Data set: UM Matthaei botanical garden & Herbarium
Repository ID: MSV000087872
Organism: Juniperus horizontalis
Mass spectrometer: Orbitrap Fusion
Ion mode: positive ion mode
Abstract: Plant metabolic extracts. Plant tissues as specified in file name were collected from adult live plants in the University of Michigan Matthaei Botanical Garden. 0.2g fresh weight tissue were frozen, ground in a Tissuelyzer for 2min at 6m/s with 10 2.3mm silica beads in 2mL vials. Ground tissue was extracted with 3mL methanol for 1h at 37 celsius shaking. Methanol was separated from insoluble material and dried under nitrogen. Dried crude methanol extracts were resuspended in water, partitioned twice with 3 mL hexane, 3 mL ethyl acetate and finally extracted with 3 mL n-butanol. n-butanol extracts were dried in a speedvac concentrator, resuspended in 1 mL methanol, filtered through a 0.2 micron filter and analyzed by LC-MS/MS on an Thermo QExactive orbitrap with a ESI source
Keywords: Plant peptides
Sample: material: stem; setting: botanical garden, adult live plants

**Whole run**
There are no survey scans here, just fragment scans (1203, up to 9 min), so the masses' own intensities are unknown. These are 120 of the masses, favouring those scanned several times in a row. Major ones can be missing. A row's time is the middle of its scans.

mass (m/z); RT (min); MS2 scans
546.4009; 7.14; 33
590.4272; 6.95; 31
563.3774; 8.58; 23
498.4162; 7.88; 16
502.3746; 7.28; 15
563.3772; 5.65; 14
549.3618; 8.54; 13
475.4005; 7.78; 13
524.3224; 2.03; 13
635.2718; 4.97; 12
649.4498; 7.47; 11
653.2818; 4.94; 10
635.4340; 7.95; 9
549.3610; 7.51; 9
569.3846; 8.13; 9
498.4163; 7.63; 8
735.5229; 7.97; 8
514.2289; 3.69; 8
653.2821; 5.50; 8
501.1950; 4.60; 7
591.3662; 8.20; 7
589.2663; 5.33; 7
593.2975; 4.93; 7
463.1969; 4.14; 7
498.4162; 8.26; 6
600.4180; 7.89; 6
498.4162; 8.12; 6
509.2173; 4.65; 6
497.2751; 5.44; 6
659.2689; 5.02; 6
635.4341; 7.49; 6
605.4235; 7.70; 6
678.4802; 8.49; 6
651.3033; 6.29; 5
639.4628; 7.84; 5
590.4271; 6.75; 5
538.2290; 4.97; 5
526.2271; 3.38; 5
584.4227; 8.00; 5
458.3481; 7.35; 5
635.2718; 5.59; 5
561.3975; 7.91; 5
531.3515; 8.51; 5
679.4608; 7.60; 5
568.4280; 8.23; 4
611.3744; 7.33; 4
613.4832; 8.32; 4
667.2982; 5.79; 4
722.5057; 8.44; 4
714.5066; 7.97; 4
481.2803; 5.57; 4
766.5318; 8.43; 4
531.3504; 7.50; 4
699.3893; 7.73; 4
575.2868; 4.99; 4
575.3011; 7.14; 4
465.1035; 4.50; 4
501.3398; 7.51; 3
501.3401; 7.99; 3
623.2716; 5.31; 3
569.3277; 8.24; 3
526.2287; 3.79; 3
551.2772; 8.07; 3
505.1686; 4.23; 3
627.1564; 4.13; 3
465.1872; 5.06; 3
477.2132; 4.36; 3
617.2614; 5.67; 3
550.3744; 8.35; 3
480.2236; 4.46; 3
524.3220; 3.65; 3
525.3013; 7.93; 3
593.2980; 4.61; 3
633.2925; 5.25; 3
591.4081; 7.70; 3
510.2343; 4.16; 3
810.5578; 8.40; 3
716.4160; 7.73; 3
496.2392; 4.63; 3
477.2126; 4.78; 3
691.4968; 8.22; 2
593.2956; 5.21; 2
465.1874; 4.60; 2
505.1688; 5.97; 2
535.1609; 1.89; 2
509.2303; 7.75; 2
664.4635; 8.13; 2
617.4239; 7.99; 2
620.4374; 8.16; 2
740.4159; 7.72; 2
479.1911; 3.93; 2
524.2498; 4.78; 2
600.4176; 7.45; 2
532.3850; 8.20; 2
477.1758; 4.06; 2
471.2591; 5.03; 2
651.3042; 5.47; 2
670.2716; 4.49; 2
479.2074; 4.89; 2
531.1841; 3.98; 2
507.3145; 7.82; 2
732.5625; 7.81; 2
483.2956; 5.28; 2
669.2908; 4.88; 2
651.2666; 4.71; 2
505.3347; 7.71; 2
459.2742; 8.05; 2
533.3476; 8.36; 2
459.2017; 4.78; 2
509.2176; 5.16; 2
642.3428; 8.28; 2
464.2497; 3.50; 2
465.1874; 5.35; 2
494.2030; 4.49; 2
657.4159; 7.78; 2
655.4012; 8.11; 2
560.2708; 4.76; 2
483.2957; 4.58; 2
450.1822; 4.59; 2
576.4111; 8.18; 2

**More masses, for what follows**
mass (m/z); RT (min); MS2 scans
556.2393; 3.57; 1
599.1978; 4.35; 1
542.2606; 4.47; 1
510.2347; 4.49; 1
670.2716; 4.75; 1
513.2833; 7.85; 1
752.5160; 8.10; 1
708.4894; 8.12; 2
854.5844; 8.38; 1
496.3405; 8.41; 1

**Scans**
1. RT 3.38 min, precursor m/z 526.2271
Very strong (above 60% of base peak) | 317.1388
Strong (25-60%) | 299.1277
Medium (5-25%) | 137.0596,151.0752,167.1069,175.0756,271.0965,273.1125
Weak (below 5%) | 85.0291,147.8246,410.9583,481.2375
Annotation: Tentatively 4,7'-Epoxy-3'-methoxy-4',5,9,9'-lignanetetrol 9'-glucoside, COc1cc(C2Oc3c(O)cc(CCCO)cc3C2COC2OC(CO)C(O)C(O)C2O)ccc1O or a related isomer (C25H32O11, [M+NH4]+). Estimated probability 0.52. Likely class: 2-arylbenzofuran flavonoids.
Chance of each structure for C25H32O11 [M+NH4]+: 4,7'-Epoxy-3'-methoxy-4',5,9,9'-lignanetetrol 9'-glucoside, COc1cc(C2Oc3c(O)cc(CCCO)cc3C2COC2OC(CO)C(O)C(O)C2O)ccc1O: 0.28; Massonianoside D, COc1cc(C2Oc3c(O)cc(CCCO)cc3C2CO)ccc1OC1OC(CO)C(O)C(O)C1O: 0.04; not listed: 0.68
Annotated peaks: 317.1388 C18H21O5+; 299.1277 C18H19O4+; 273.1125 C16H17O4+; 271.0965 C16H15O4+; 175.0756 C11H11O2+; 167.1069 C10H15O2+; 151.0752 C9H11O2+; 137.0596 C8H9O2+

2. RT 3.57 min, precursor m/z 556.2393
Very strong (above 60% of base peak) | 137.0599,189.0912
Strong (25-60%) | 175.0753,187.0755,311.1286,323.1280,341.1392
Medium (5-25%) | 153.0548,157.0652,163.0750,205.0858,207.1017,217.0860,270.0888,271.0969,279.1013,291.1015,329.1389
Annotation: Level 2: C26H34O12 | [M+NH4]+ | COc1cc(C(O)C2COC(c3ccc(OC4OC(CO)C(O)C(O)C4O)c(OC)c3)C2CO)ccc1O No standard was run, so an isomer is possible.
Annotated peaks: 291.1015 C19H15O3+; 279.1013 C18H15O3+; 271.0969 C16H15O4+; 217.0860 C13H13O3+; 207.1017 C12H15O3+; 205.0858 C12H13O3+; 189.0912 C12H13O2+; 187.0755 C12H11O2+; 175.0753 C11H11O2+; 163.0750 C10H11O2+; 157.0652 C11H9O+; 153.0548 C8H9O3+; 137.0599 C8H9O2+

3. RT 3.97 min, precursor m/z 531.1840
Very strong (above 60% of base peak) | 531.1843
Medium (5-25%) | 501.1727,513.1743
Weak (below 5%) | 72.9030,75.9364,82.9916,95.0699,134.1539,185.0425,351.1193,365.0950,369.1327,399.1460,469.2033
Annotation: Tentatively Clemastanin A, COc1cc(C2Oc3c(OC4OC(CO)C(O)C(O)C4O)cc(CCCO)cc3C2CO)ccc1O or a related isomer (C25H32O11, [M+Na]+). Estimated probability 0.52.
Chance of each structure for C25H32O11 [M+Na]+: Clemastanin A, COc1cc(C2Oc3c(OC4OC(CO)C(O)C(O)C4O)cc(CCCO)cc3C2CO)ccc1O: 0.07; Massonianoside D, COc1cc(C2Oc3c(O)cc(CCCO)cc3C2CO)ccc1OC1OC(CO)C(O)C(O)C1O: 0.05; not listed: 0.88
Annotated peaks: 531.1843 C25H32NaO11+ (precursor); 513.1743 C25H30NaO10+ loss of H2O; 501.1727 C24H30NaO10+ loss of CH2O; 399.1460 C22H23O7+; 351.1193 C19H20NaO5+ loss of C6H12O6; 185.0425 C6H10NaO5+

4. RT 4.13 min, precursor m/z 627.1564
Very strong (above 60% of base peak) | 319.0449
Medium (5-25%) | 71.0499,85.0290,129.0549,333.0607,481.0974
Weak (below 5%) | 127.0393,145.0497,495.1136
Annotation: myricetin-3-rutinoside, CC1OC(OCC2OC(Oc3c(-c4cc(O)c(O)c(O)c4)oc4cc(O)cc(O)c4c3=O)C(O)C(O)C2O)C(O)C(O)C1O or a close isomer (C27H30O17, [M+H]+). Estimated probability 0.91.
Annotated peaks: 495.1136 C22H23O13+ loss of C5H8O4; 481.0974 C21H21O13+ loss of C6H10O4; 333.0607 C16H13O8+; 319.0449 C15H11O8+; 129.0549 C6H9O3+; 85.0290 C4H5O2+; 71.0499 C4H7O+

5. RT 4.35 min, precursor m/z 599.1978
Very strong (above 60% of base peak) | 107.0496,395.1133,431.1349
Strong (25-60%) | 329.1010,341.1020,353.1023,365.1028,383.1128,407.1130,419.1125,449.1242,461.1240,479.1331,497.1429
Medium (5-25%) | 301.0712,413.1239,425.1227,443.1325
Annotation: Tentatively Phloretin + C-Hex, C-Hex, O=C(CCc1ccc(O)cc1)c1c(O)c(C2OC(CO)C(O)C(O)C2O)c(O)c(C2OC(CO)C(O)C(O)C2O)c1O (C27H34O15, [M+H]+). Estimated probability 0.52.
Chance of each structure for C27H34O15 [M+H]+: Phloretin + C-Hex, C-Hex, O=C(CCc1ccc(O)cc1)c1c(O)c(C2OC(CO)C(O)C(O)C2O)c(O)c(C2OC(CO)C(O)C(O)C2O)c1O: 0.52; O=C(CCc1cc(C2OC(CO)C(O)C(O)C2O)c(O)c(C2OC(CO)C(O)C(O)C2O)c1)c1c(O)cc(O)cc1O: 0.03; not listed: 0.45
Annotated peaks: 497.1429 C26H25O10+; 479.1331 C26H23O9+; 449.1242 C25H21O8+; 431.1349 C22H23O9+ loss of C5H12O6; 419.1125 C24H19O7+; 341.1020 C19H17O6+; 329.1010 C18H17O6+; 301.0712 C16H13O6+; 107.0496 C7H7O+

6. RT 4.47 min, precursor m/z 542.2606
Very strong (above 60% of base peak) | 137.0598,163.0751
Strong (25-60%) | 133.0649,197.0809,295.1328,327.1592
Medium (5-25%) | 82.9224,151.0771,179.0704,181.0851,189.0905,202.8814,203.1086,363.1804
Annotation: Tentatively Secoisolariciresinol monoglucoside, COc1cc(CC(CO)C(COC2OC(CO)C(O)C(O)C2O)Cc2ccc(O)c(OC)c2)ccc1O or a related isomer (C26H36O11, [M+NH4]+). Estimated probability 0.50.
Annotated peaks: 363.1804 C20H27O6+ loss of C6H13NO5; 295.1328 C19H19O3+; 197.0809 C10H13O4+; 189.0905 C12H13O2+; 181.0851 C10H13O3+; 179.0704 C10H11O3+; 163.0751 C10H11O2+; 137.0598 C8H9O2+; 133.0649 C9H9O+

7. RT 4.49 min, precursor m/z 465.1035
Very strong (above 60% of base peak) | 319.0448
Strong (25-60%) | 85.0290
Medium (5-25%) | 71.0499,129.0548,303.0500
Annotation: [M+H]+, C21H20O12, CC1OC(Oc2c(-c3cc(O)c(O)c(O)c3)oc3cc(O)cc(O)c3c2=O)C(O)C(O)C1O, Myricitrin [level 2] No standard was run, so an isomer is possible.
Annotated peaks: 319.0448 C15H11O8+ loss of C6H10O4; 303.0500 C15H11O7+ loss of C6H10O5; 129.0548 C6H9O3+; 85.0290 C4H5O2+; 71.0499 C4H7O+

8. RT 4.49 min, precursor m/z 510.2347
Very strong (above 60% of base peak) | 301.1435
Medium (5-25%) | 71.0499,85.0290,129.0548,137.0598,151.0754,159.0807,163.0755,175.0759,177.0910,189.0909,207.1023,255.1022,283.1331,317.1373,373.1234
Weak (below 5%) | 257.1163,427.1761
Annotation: Tentatively COc1cc(C2Oc3c(OC)cc(CCCO)cc3C2COC2OC(CO)C(O)C2O)ccc1O or a related isomer (C25H32O10, [M+NH4]+). Estimated probability 0.52. Likely class: 2-arylbenzofuran flavonoids.
Annotated peaks: 427.1761 C24H27O7+; 317.1373 C18H21O5+ loss of C7H15NO5; 301.1435 C18H21O4+; 283.1331 C18H19O3+; 255.1022 C16H15O3+; 207.1023 C12H15O3+; 189.0909 C12H13O2+; 177.0910 C11H13O2+; 175.0759 C11H11O2+; 163.0755 C10H11O2+; 159.0807 C11H11O+; 151.0754 C9H11O2+; 137.0598 C8H9O2+; 129.0548 C6H9O3+; 85.0290 C4H5O2+; 71.0499 C4H7O+

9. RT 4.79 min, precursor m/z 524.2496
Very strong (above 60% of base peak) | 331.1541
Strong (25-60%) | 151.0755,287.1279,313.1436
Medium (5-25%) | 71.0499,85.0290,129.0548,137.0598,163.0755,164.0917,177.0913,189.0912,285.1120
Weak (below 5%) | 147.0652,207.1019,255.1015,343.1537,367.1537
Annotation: [M+NH4]+ of Icariside E4 (C26H34O10); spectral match. COc1cc(C2Oc3c(OC)cc(CCCO)cc3C2CO)ccc1OC1OC(C)C(O)C(O)C1O Regioisomers cannot be ruled out by MS2.
Annotated peaks: 343.1537 C20H23O5+ loss of C6H15NO5; 331.1541 C19H23O5+ loss of C7H15NO5; 313.1436 C19H21O4+; 287.1279 C17H19O4+; 177.0913 C11H13O2+; 164.0917 C6H14NO4+; 163.0755 C10H11O2+; 151.0755 C9H11O2+; 147.0652 C6H11O4+; 137.0598 C8H9O2+; 129.0548 C6H9O3+; 85.0290 C4H5O2+; 71.0499 C4H7O+

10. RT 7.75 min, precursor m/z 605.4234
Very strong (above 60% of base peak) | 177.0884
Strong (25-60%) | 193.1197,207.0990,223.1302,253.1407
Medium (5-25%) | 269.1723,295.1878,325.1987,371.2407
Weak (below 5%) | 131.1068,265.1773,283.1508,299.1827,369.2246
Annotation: Likely Polidocanol, CCCCCCCCCCCCOCCOCCOCCOCCOCCOCCOCCOCCOCCO or a close isomer (C30H62O10, [M+Na]+). Estimated probability 0.78. Likely class: Organooxygen compounds. This ion alone may not settle the call.
Annotated peaks: 371.2407 C18H36NaO6+; 269.1723 C13H26NaO4+

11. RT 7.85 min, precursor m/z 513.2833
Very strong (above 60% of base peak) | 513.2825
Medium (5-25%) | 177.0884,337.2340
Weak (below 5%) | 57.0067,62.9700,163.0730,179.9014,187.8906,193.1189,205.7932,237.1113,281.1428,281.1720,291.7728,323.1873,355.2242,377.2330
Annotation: Tentatively CCCCOCCOCC(O)COc1ccc(C(C)(C)c2ccc(OCC(O)COC)cc2)cc1 (C28H42O7, [M+Na]+). This ion alone may not settle the call. Estimated probability 0.69.
Annotated peaks: 513.2825 C28H42NaO7+ (precursor); 377.2330 C22H33O5+ loss of C6H9NaO2; 355.2242 C21H32NaO3+ loss of C7H10O4; 337.2340 C18H34NaO4+ loss of C10H8O3; 323.1873 C18H27O5+ loss of C10H15NaO2; 281.1720 C14H26NaO4+; 237.1113 C13H17O4+; 177.0884 C9H14NaO2+; 163.0730 C8H12NaO2+

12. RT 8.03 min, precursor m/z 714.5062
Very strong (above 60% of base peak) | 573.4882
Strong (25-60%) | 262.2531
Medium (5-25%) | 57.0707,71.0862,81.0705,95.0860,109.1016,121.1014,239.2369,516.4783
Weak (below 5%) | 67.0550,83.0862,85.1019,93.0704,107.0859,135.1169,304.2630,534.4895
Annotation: phosphatidylethanolamine; PE 34:3; C39H72NO8P; [M+H]+.
Annotated peaks: 573.4882 C37H65O4+ loss of C2H8NO4P; 534.4895 C34H64NO3+ loss of C5H9O5P; 516.4783 C34H62NO2+ loss of C5H11O6P; 262.2531 C18H32N+; 239.2369 C16H31O+; 135.1169 C10H15+; 121.1014 C9H13+; 109.1016 C8H13+; 107.0859 C8H11+; 95.0860 C7H11+; 93.0704 C7H9+; 85.1019 C6H13+; 83.0862 C6H11+; 81.0705 C6H9+; 71.0862 C5H11+; 67.0550 C5H7+; 57.0707 C4H9+

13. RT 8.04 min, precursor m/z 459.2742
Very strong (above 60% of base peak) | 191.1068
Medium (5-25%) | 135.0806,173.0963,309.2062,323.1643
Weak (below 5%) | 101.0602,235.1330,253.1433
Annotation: Likely CCCCOCCOCC(O)COc1ccc(C(C)(C)c2ccc(OCC3CO3)cc2)cc1 (C27H38O6, [M+H]+). Estimated probability 0.71.
Chance of each structure for C27H38O6 [M+H]+: CCCCOCCOCC(O)COc1ccc(C(C)(C)c2ccc(OCC3CO3)cc2)cc1: 0.71; not listed: 0.29
Annotated peaks: 309.2062 C18H29O4+ (*C(C)(C)c1ccc(OCC(O)COCCOCCCC)cc1); 191.1068 C12H15O2+ (*C(C)(C)c1ccc(OCC2CO2)cc1); 173.0963 C12H13O+; 135.0806 C9H11O+

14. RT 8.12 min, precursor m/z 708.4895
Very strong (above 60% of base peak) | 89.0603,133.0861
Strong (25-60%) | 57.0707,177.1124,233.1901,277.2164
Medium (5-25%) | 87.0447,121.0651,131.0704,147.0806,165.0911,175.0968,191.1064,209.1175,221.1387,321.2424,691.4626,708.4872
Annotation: Tentatively Octoxynol-11, CC(C)(C)CC(C)(C)c1ccc(OCCOCCOCCOCCOCCOCCOCCOCCOCCOCCOCCO)cc1 (C36H66O12, [M+NH4]+). Estimated probability 0.65. Likely class: Benzene and substituted derivatives.
Chance of each structure for C36H66O12 [M+NH4]+: Octoxynol-11, CC(C)(C)CC(C)(C)c1ccc(OCCOCCOCCOCCOCCOCCOCCOCCOCCOCCOCCO)cc1: 0.65; CCCCCCCCc1ccc(OCCOCCOCCOCCOCCOCCOCCOCCOCCOCCOCCO)cc1: 0.03; not listed: 0.32
Annotated peaks: 708.4872 C36H70NO12+ (precursor); 691.4626 C36H67O12+ loss of NH3; 321.2424 C20H33O3+; 277.2164 C18H29O2+; 233.1901 C16H25O+; 221.1387 C10H21O5+; 209.1175 C12H17O3+; 191.1064 C12H15O2+; 177.1124 C8H17O4+; 175.0968 C8H15O4+; 165.0911 C10H13O2+; 147.0806 C10H11O+; 133.0861 C6H13O3+; 131.0704 C6H11O3+; 121.0651 C8H9O+; 89.0603 C4H9O2+; 87.0447 C4H7O2+; 57.0707 C4H9+

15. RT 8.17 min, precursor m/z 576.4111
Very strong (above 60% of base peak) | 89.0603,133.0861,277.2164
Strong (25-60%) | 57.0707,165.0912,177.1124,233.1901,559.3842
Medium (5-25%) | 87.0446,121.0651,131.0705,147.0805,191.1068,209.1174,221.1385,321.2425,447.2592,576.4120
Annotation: Tentatively Anapoe-X-114, CC(C)(C)CC(C)(C)c1ccc(OCCOCCOCCOCCOCCOCCOCCOCCO)cc1 (C30H54O9, [M+NH4]+). Estimated probability 0.54.
Chance of each structure for C30H54O9 [M+NH4]+: Anapoe-X-114, CC(C)(C)CC(C)(C)c1ccc(OCCOCCOCCOCCOCCOCCOCCOCCO)cc1: 0.54; CCCCCCCCc1ccc(OCCOCCOCCOCCOCCOCCOCCOCCO)cc1: 0.11; not listed: 0.35
Annotated peaks: 576.4120 C30H58NO9+ (precursor); 559.3842 C30H55O9+ loss of NH3; 447.2592 C22H39O9+ loss of C8H19N; 277.2164 C18H29O2+; 233.1901 C16H25O+; 221.1385 C10H21O5+; 209.1174 C12H17O3+; 191.1068 C12H15O2+; 177.1124 C8H17O4+; 165.0912 C10H13O2+; 147.0805 C10H11O+; 133.0861 C6H13O3+; 131.0705 C6H11O3+; 121.0651 C8H9O+; 89.0603 C4H9O2+; 87.0446 C4H7O2+; 57.0707 C4H9+

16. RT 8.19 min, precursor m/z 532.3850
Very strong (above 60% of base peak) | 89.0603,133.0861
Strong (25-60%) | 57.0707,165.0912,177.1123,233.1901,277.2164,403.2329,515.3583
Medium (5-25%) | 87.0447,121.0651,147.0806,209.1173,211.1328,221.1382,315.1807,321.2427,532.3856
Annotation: Likely CC(C)(C)CC(C)(C)c1ccc(OCCOCCOCCOCCOCCOCCOCCO)cc1 (C28H50O8, [M+NH4]+). Estimated probability 0.79. Likely class: Benzene and substituted derivatives.
Chance of each structure for C28H50O8 [M+NH4]+: CC(C)(C)CC(C)(C)c1ccc(OCCOCCOCCOCCOCCOCCOCCO)cc1: 0.79; not listed: 0.21
Annotated peaks: 532.3856 C28H54NO8+ (precursor); 515.3583 C28H51O8+ loss of NH3; 403.2329 C20H35O8+ (*c1ccc(OCCOCCOCCOCCOCCOCCOCCO)cc1); 315.1807 C16H27O6+; 277.2164 C18H29O2+ (*CCOCCOc1ccc(C(C)(C)CC(C)(C)C)cc1); 233.1901 C16H25O+ (*CCOc1ccc(C(C)(C)CC(C)(C)C)cc1); 211.1328 C12H19O3+; 209.1173 C12H17O3+; 165.0912 C10H13O2+; 147.0806 C10H11O+; 121.0651 C8H9O+; 87.0447 C4H7O2+; 57.0707 C4H9+ (*C(C)(C)C)

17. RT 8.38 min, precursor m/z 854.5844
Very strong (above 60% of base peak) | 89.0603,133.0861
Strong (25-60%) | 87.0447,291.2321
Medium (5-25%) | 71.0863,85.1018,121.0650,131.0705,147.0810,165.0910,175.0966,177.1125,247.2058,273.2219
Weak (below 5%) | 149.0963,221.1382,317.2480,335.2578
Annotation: Tentatively CCCCCCCCCc1ccc(OCCOCCOCCOCCOCCOCCOCCOCCOCCOCCOCCOCCOCCOCCO)cc1 or a related isomer (C43H80O15, [M+NH4]+). Estimated probability 0.52.
Chance of each structure for C43H80O15 [M+NH4]+: CCCCCCCCCc1ccc(OCCOCCOCCOCCOCCOCCOCCOCCOCCOCCOCCOCCOCCOCCO)cc1: 0.33; CCC(C)CCC(CC)c1ccc(OCCOCCOCCOCCOCCOCCOCCOCCOCCOCCOCCOCCOCCOCCO)cc1: 0.06; CCCCCCC(C)(C)c1ccc(OCCOCCOCCOCCOCCOCCOCCOCCOCCOCCOCCOCCOCCOCCO)cc1: 0.04; not listed: 0.57
Annotated peaks: 335.2578 C21H35O3+; 317.2480 C21H33O2+; 291.2321 C19H31O2+; 273.2219 C19H29O+; 247.2058 C17H27O+; 221.1382 C10H21O5+; 177.1125 C8H17O4+; 175.0966 C8H15O4+; 165.0910 C10H13O2+; 149.0963 C10H13O+; 147.0810 C10H11O+; 133.0861 C6H13O3+; 131.0705 C6H11O3+; 121.0650 C8H9O+; 89.0603 C4H9O2+; 87.0447 C4H7O2+; 85.1018 C6H13+; 71.0863 C5H11+

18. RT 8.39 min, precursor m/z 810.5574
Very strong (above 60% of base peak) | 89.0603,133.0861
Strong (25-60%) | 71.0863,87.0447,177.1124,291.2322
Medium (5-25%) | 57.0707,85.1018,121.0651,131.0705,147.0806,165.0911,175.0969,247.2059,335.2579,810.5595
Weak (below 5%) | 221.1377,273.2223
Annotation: Tentatively CCCCCCCCCc1ccc(OCCOCCOCCOCCOCCOCCOCCOCCOCCOCCOCCOCCOCCO)cc1 or a related isomer (C41H76O14, [M+NH4]+). Estimated probability 0.52.
Chance of each structure for C41H76O14 [M+NH4]+: CCCCCCCCCc1ccc(OCCOCCOCCOCCOCCOCCOCCOCCOCCOCCOCCOCCOCCO)cc1: 0.23; CCCCCCC(C)(C)c1ccc(OCCOCCOCCOCCOCCOCCOCCOCCOCCOCCOCCOCCOCCO)cc1: 0.05; CCC(C)CCC(CC)c1ccc(OCCOCCOCCOCCOCCOCCOCCOCCOCCOCCOCCOCCOCCO)cc1: 0.05; CCCCCC(C)(CC)c1ccc(OCCOCCOCCOCCOCCOCCOCCOCCOCCOCCOCCOCCOCCO)cc1: 0.03; not listed: 0.64
Annotated peaks: 810.5595 C41H80NO14+ (precursor); 335.2579 C21H35O3+; 291.2322 C19H31O2+; 273.2223 C19H29O+; 247.2059 C17H27O+; 221.1377 C10H21O5+; 177.1124 C8H17O4+; 175.0969 C8H15O4+; 165.0911 C10H13O2+; 147.0806 C10H11O+; 133.0861 C6H13O3+; 131.0705 C6H11O3+; 121.0651 C8H9O+; 89.0603 C4H9O2+; 87.0447 C4H7O2+; 85.1018 C6H13+; 71.0863 C5H11+; 57.0707 C4H9+

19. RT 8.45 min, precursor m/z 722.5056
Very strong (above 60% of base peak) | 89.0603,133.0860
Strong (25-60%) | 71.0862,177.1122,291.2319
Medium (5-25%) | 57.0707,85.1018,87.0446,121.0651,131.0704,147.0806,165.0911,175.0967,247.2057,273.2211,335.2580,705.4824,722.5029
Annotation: Tentatively CCCCCCCCCc1ccc(OCCOCCOCCOCCOCCOCCOCCOCCOCCOCCOCCO)cc1 or a related isomer (C37H68O12, [M+NH4]+). Estimated probability 0.53.
Chance of each structure for C37H68O12 [M+NH4]+: CCCCCCCCCc1ccc(OCCOCCOCCOCCOCCOCCOCCOCCOCCOCCOCCO)cc1: 0.37; CCCCCCC(C)(C)c1ccc(OCCOCCOCCOCCOCCOCCOCCOCCOCCOCCOCCO)cc1: 0.11; CCC(C)CCC(CC)c1ccc(OCCOCCOCCOCCOCCOCCOCCOCCOCCOCCOCCO)cc1: 0.06; not listed: 0.46
Annotated peaks: 722.5029 C37H72NO12+ (precursor); 705.4824 C37H69O12+ loss of NH3; 335.2580 C21H35O3+; 291.2319 C19H31O2+; 273.2211 C19H29O+; 247.2057 C17H27O+; 177.1122 C8H17O4+; 175.0967 C8H15O4+; 165.0911 C10H13O2+; 147.0806 C10H11O+; 133.0860 C6H13O3+; 131.0704 C6H11O3+; 121.0651 C8H9O+; 89.0603 C4H9O2+; 87.0446 C4H7O2+; 85.1018 C6H13+; 71.0862 C5H11+; 57.0707 C4H9+

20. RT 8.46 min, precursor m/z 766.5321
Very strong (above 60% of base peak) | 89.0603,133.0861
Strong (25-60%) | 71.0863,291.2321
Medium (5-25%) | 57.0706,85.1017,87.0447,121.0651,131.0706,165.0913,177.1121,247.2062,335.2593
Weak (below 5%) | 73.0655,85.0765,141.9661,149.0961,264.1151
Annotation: Tentatively CCCCCCCCCc1ccc(OCCOCCOCCOCCOCCOCCOCCOCCOCCOCCOCCOCCO)cc1 or a related isomer (C39H72O13, [M+NH4]+). Estimated probability 0.53. Likely class: Phenol ethers.
Chance of each structure for C39H72O13 [M+NH4]+: CCCCCCCCCc1ccc(OCCOCCOCCOCCOCCOCCOCCOCCOCCOCCOCCOCCO)cc1: 0.34; CCCCCCC(C)(C)c1ccc(OCCOCCOCCOCCOCCOCCOCCOCCOCCOCCOCCOCCO)cc1: 0.10; CCC(C)CCC(CC)c1ccc(OCCOCCOCCOCCOCCOCCOCCOCCOCCOCCOCCOCCO)cc1: 0.06; CCCCC(CCCC)c1ccc(OCCOCCOCCOCCOCCOCCOCCOCCOCCOCCOCCOCCO)cc1: 0.03; not listed: 0.47
Annotated peaks: 335.2593 C21H35O3+; 291.2321 C19H31O2+; 247.2062 C17H27O+; 177.1121 C8H17O4+; 165.0913 C10H13O2+; 149.0961 C10H13O+; 133.0861 C6H13O3+; 131.0706 C6H11O3+; 121.0651 C8H9O+; 89.0603 C4H9O2+; 87.0447 C4H7O2+; 85.1017 C6H13+; 73.0655 C4H9O+; 71.0863 C5H11+; 57.0706 C4H9+

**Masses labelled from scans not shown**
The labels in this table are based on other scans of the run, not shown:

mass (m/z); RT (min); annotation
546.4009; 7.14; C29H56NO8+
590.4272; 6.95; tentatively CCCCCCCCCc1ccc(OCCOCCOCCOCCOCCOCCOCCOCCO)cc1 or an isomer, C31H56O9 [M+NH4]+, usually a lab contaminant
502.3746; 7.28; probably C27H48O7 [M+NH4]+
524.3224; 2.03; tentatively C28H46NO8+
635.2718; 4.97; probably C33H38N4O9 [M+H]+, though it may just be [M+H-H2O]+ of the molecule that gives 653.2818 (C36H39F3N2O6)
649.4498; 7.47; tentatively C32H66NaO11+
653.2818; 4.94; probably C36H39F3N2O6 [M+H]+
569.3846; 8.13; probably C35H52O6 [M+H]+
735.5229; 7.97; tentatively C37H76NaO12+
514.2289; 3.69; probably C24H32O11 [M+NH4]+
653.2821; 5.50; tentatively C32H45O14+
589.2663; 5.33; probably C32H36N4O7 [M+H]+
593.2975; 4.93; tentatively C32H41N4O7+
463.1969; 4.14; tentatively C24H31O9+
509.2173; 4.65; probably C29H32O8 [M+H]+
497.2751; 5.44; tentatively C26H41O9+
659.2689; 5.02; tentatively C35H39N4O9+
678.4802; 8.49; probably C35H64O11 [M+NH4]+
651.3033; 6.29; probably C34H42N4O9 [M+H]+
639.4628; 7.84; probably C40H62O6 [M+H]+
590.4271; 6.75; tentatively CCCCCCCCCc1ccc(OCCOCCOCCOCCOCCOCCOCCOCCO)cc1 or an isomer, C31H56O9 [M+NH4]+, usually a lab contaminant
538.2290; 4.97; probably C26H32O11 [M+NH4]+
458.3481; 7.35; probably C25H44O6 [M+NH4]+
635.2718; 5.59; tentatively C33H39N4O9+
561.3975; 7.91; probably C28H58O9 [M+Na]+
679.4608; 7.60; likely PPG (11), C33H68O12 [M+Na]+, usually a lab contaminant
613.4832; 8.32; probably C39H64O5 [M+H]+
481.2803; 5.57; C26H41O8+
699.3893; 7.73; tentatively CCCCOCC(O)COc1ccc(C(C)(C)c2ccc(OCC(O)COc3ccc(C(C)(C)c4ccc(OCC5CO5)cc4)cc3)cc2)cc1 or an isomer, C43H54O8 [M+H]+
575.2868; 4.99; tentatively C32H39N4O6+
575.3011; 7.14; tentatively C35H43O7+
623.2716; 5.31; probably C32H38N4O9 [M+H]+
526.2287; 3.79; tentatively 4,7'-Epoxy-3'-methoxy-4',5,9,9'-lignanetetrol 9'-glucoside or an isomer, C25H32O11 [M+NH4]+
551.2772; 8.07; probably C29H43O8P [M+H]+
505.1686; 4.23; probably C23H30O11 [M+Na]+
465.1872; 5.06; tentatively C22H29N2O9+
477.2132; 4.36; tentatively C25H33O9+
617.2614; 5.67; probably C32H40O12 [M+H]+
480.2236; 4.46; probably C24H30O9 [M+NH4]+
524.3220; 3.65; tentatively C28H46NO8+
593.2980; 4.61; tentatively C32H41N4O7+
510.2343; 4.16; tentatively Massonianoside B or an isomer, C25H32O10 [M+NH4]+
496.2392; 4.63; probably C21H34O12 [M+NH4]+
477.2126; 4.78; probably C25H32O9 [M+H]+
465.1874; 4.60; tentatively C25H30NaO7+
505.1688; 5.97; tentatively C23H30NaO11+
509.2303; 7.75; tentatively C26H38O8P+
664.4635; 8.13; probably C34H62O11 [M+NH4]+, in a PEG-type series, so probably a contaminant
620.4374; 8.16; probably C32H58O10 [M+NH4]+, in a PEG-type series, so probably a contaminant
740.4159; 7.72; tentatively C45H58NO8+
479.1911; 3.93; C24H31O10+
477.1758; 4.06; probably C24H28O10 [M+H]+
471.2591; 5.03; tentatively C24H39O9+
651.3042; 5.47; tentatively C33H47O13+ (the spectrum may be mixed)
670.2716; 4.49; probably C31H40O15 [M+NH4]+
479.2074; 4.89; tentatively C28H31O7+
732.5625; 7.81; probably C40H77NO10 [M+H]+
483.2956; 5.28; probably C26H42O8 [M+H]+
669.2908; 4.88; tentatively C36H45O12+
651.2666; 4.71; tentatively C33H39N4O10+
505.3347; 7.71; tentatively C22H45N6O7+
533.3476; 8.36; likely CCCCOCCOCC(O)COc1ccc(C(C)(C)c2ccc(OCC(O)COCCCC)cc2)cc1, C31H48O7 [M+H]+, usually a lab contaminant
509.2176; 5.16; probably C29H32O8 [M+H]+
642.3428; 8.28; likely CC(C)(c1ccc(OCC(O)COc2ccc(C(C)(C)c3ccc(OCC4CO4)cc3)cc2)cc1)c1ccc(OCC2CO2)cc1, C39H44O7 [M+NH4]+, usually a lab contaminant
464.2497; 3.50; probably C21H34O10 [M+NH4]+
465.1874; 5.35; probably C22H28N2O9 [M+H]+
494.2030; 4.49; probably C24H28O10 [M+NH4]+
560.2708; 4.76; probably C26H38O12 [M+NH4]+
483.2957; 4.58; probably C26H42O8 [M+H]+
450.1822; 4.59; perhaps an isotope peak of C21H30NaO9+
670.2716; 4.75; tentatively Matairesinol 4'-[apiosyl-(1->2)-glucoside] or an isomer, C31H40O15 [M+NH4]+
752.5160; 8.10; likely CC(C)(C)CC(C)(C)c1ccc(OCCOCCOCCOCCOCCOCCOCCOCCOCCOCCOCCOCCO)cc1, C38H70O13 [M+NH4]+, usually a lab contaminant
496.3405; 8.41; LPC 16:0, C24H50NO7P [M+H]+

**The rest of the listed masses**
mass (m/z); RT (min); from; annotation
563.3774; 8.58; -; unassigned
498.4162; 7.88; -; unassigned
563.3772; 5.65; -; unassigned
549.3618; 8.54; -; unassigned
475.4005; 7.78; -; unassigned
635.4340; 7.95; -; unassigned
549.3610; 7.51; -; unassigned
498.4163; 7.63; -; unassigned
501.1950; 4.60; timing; probably [M+Na]+ of the molecule that gives 496.2392 (C21H34O12)
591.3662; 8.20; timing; probably [M+Na]+ of the molecule that gives 569.3846 (C35H52O6)
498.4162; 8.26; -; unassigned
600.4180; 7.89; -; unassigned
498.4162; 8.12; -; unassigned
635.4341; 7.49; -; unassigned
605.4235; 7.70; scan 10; likely Polidocanol or an isomer, C30H62O10 [M+Na]+, usually a lab contaminant
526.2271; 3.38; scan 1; tentatively 4,7'-Epoxy-3'-methoxy-4',5,9,9'-lignanetetrol 9'-glucoside or an isomer, C25H32O11 [M+NH4]+
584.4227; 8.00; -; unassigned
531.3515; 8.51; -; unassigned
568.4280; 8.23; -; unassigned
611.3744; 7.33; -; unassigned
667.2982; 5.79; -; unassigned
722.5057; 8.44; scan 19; tentatively CCCCCCCCCc1ccc(OCCOCCOCCOCCOCCOCCOCCOCCOCCOCCOCCO)cc1 or an isomer, C37H68O12 [M+NH4]+, usually a lab contaminant
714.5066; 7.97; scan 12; PE 34:3, C39H72NO8P [M+H]+
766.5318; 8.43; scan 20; tentatively CCCCCCCCCc1ccc(OCCOCCOCCOCCOCCOCCOCCOCCOCCOCCOCCOCCO)cc1 or an isomer, C39H72O13 [M+NH4]+, usually a lab contaminant
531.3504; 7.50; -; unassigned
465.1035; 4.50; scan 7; putatively Myricitrin or an isomer, C21H20O12 [M+H]+
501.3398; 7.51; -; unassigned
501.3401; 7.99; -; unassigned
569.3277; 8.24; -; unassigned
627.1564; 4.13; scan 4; myricetin-3-rutinoside or an isomer, C27H30O17 [M+H]+
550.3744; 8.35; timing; probably [M+NH4]+ of the molecule that gives 533.3476 (C31H48O7), usually a lab contaminant
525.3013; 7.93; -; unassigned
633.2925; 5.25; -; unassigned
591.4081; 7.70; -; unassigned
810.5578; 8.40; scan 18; tentatively CCCCCCCCCc1ccc(OCCOCCOCCOCCOCCOCCOCCOCCOCCOCCOCCOCCOCCO)cc1 or an isomer, C41H76O14 [M+NH4]+, usually a lab contaminant
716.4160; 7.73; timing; probably [M+NH4]+ of the molecule that gives 699.3893 (C43H54O8)
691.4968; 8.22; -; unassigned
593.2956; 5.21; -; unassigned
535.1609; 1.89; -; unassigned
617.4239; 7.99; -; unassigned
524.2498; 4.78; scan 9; putatively Icariside E4 or an isomer, C26H34O10 [M+NH4]+
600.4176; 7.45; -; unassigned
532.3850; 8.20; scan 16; likely CC(C)(C)CC(C)(C)c1ccc(OCCOCCOCCOCCOCCOCCOCCO)cc1, C28H50O8 [M+NH4]+, usually a lab contaminant
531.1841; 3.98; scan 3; tentatively Clemastanin A or an isomer, C25H32O11 [M+Na]+
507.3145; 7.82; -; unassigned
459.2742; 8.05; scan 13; likely CCCCOCCOCC(O)COc1ccc(C(C)(C)c2ccc(OCC3CO3)cc2)cc1, C27H38O6 [M+H]+, usually a lab contaminant
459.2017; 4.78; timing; probably [M+H-H2O]+ of the molecule that gives 477.2126 (C25H32O9)
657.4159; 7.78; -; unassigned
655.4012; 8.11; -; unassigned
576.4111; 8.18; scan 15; tentatively Anapoe-X-114, C30H54O9 [M+NH4]+, usually a lab contaminant
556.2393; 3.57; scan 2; putatively COc1cc(C(O)C2COC(c3ccc(OC4OC(CO)C(O)C(O)C4O)c(OC)c3)C2CO)ccc1O or an isomer, C26H34O12 [M+NH4]+
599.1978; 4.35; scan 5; tentatively Phloretin + C-Hex, C-Hex, C27H34O15 [M+H]+
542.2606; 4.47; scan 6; tentatively Secoisolariciresinol monoglucoside or an isomer, C26H36O11 [M+NH4]+
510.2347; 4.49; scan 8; tentatively COc1cc(C2Oc3c(OC)cc(CCCO)cc3C2COC2OC(CO)C(O)C2O)ccc1O or an isomer, C25H32O10 [M+NH4]+
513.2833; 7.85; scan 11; tentatively CCCCOCCOCC(O)COc1ccc(C(C)(C)c2ccc(OCC(O)COC)cc2)cc1, C28H42O7 [M+Na]+
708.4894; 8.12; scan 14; tentatively Octoxynol-11, C36H66O12 [M+NH4]+, usually a lab contaminant
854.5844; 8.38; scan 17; tentatively CCCCCCCCCc1ccc(OCCOCCOCCOCCOCCOCCOCCOCCOCCOCCOCCOCCOCCOCCO)cc1 or an isomer, C43H80O15 [M+NH4]+, usually a lab contaminant

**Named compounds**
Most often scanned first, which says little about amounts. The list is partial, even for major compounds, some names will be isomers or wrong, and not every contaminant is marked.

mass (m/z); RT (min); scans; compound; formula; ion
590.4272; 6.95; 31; tentatively CCCCCCCCCc1ccc(OCCOCCOCCOCCOCCOCCOCCOCCO)cc1 or an isomer, usually a lab contaminant; C31H56O9; [M+NH4]+
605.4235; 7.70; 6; likely Polidocanol or an isomer, usually a lab contaminant; C30H62O10; [M+Na]+
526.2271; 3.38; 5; tentatively 4,7'-Epoxy-3'-methoxy-4',5,9,9'-lignanetetrol 9'-glucoside or an isomer; C25H32O11; [M+NH4]+
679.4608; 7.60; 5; likely PPG (11), usually a lab contaminant; C33H68O12; [M+Na]+
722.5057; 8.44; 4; tentatively CCCCCCCCCc1ccc(OCCOCCOCCOCCOCCOCCOCCOCCOCCOCCOCCO)cc1 or an isomer, usually a lab contaminant; C37H68O12; [M+NH4]+
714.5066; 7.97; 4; PE 34:3; C39H72NO8P; [M+H]+
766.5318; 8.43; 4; tentatively CCCCCCCCCc1ccc(OCCOCCOCCOCCOCCOCCOCCOCCOCCOCCOCCOCCO)cc1 or an isomer, usually a lab contaminant; C39H72O13; [M+NH4]+
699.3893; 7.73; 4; tentatively CCCCOCC(O)COc1ccc(C(C)(C)c2ccc(OCC(O)COc3ccc(C(C)(C)c4ccc(OCC5CO5)cc4)cc3)cc2)cc1 or an isomer; C43H54O8; [M+H]+
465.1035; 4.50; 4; putatively Myricitrin or an isomer; C21H20O12; [M+H]+
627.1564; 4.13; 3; myricetin-3-rutinoside or an isomer; C27H30O17; [M+H]+
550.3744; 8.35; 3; likely CCCCOCCOCC(O)COc1ccc(C(C)(C)c2ccc(OCC(O)COCCCC)cc2)cc1, usually a lab contaminant; C31H48O7; probably [M+NH4]+
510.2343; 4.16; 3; tentatively Massonianoside B or an isomer; C25H32O10; [M+NH4]+
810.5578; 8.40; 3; tentatively CCCCCCCCCc1ccc(OCCOCCOCCOCCOCCOCCOCCOCCOCCOCCOCCOCCOCCO)cc1 or an isomer, usually a lab contaminant; C41H76O14; [M+NH4]+
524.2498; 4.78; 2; putatively Icariside E4 or an isomer; C26H34O10; [M+NH4]+
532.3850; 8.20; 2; likely CC(C)(C)CC(C)(C)c1ccc(OCCOCCOCCOCCOCCOCCOCCO)cc1, usually a lab contaminant; C28H50O8; [M+NH4]+
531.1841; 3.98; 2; tentatively Clemastanin A or an isomer; C25H32O11; [M+Na]+
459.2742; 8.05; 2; likely CCCCOCCOCC(O)COc1ccc(C(C)(C)c2ccc(OCC3CO3)cc2)cc1, usually a lab contaminant; C27H38O6; [M+H]+
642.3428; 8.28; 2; likely CC(C)(c1ccc(OCC(O)COc2ccc(C(C)(C)c3ccc(OCC4CO4)cc3)cc2)cc1)c1ccc(OCC2CO2)cc1, usually a lab contaminant; C39H44O7; [M+NH4]+
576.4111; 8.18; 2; tentatively Anapoe-X-114, usually a lab contaminant; C30H54O9; [M+NH4]+
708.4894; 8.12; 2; tentatively Octoxynol-11, usually a lab contaminant; C36H66O12; [M+NH4]+
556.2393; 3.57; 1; putatively COc1cc(C(O)C2COC(c3ccc(OC4OC(CO)C(O)C(O)C4O)c(OC)c3)C2CO)ccc1O or an isomer; C26H34O12; [M+NH4]+
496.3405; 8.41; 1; LPC 16:0; C24H50NO7P; [M+H]+
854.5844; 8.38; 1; tentatively CCCCCCCCCc1ccc(OCCOCCOCCOCCOCCOCCOCCOCCOCCOCCOCCOCCOCCOCCO)cc1 or an isomer, usually a lab contaminant; C43H80O15; [M+NH4]+
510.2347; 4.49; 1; tentatively COc1cc(C2Oc3c(OC)cc(CCCO)cc3C2COC2OC(CO)C(O)C2O)ccc1O or an isomer; C25H32O10; [M+NH4]+
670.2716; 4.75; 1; tentatively Matairesinol 4'-[apiosyl-(1->2)-glucoside] or an isomer; C31H40O15; [M+NH4]+
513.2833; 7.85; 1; tentatively CCCCOCCOCC(O)COc1ccc(C(C)(C)c2ccc(OCC(O)COC)cc2)cc1; C28H42O7; [M+Na]+
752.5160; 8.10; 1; likely CC(C)(C)CC(C)(C)c1ccc(OCCOCCOCCOCCOCCOCCOCCOCCOCCOCCOCCOCCO)cc1, usually a lab contaminant; C38H70O13; [M+NH4]+
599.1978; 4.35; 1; tentatively Phloretin + C-Hex, C-Hex; C27H34O15; [M+H]+
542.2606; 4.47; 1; tentatively Secoisolariciresinol monoglucoside or an isomer; C26H36O11; [M+NH4]+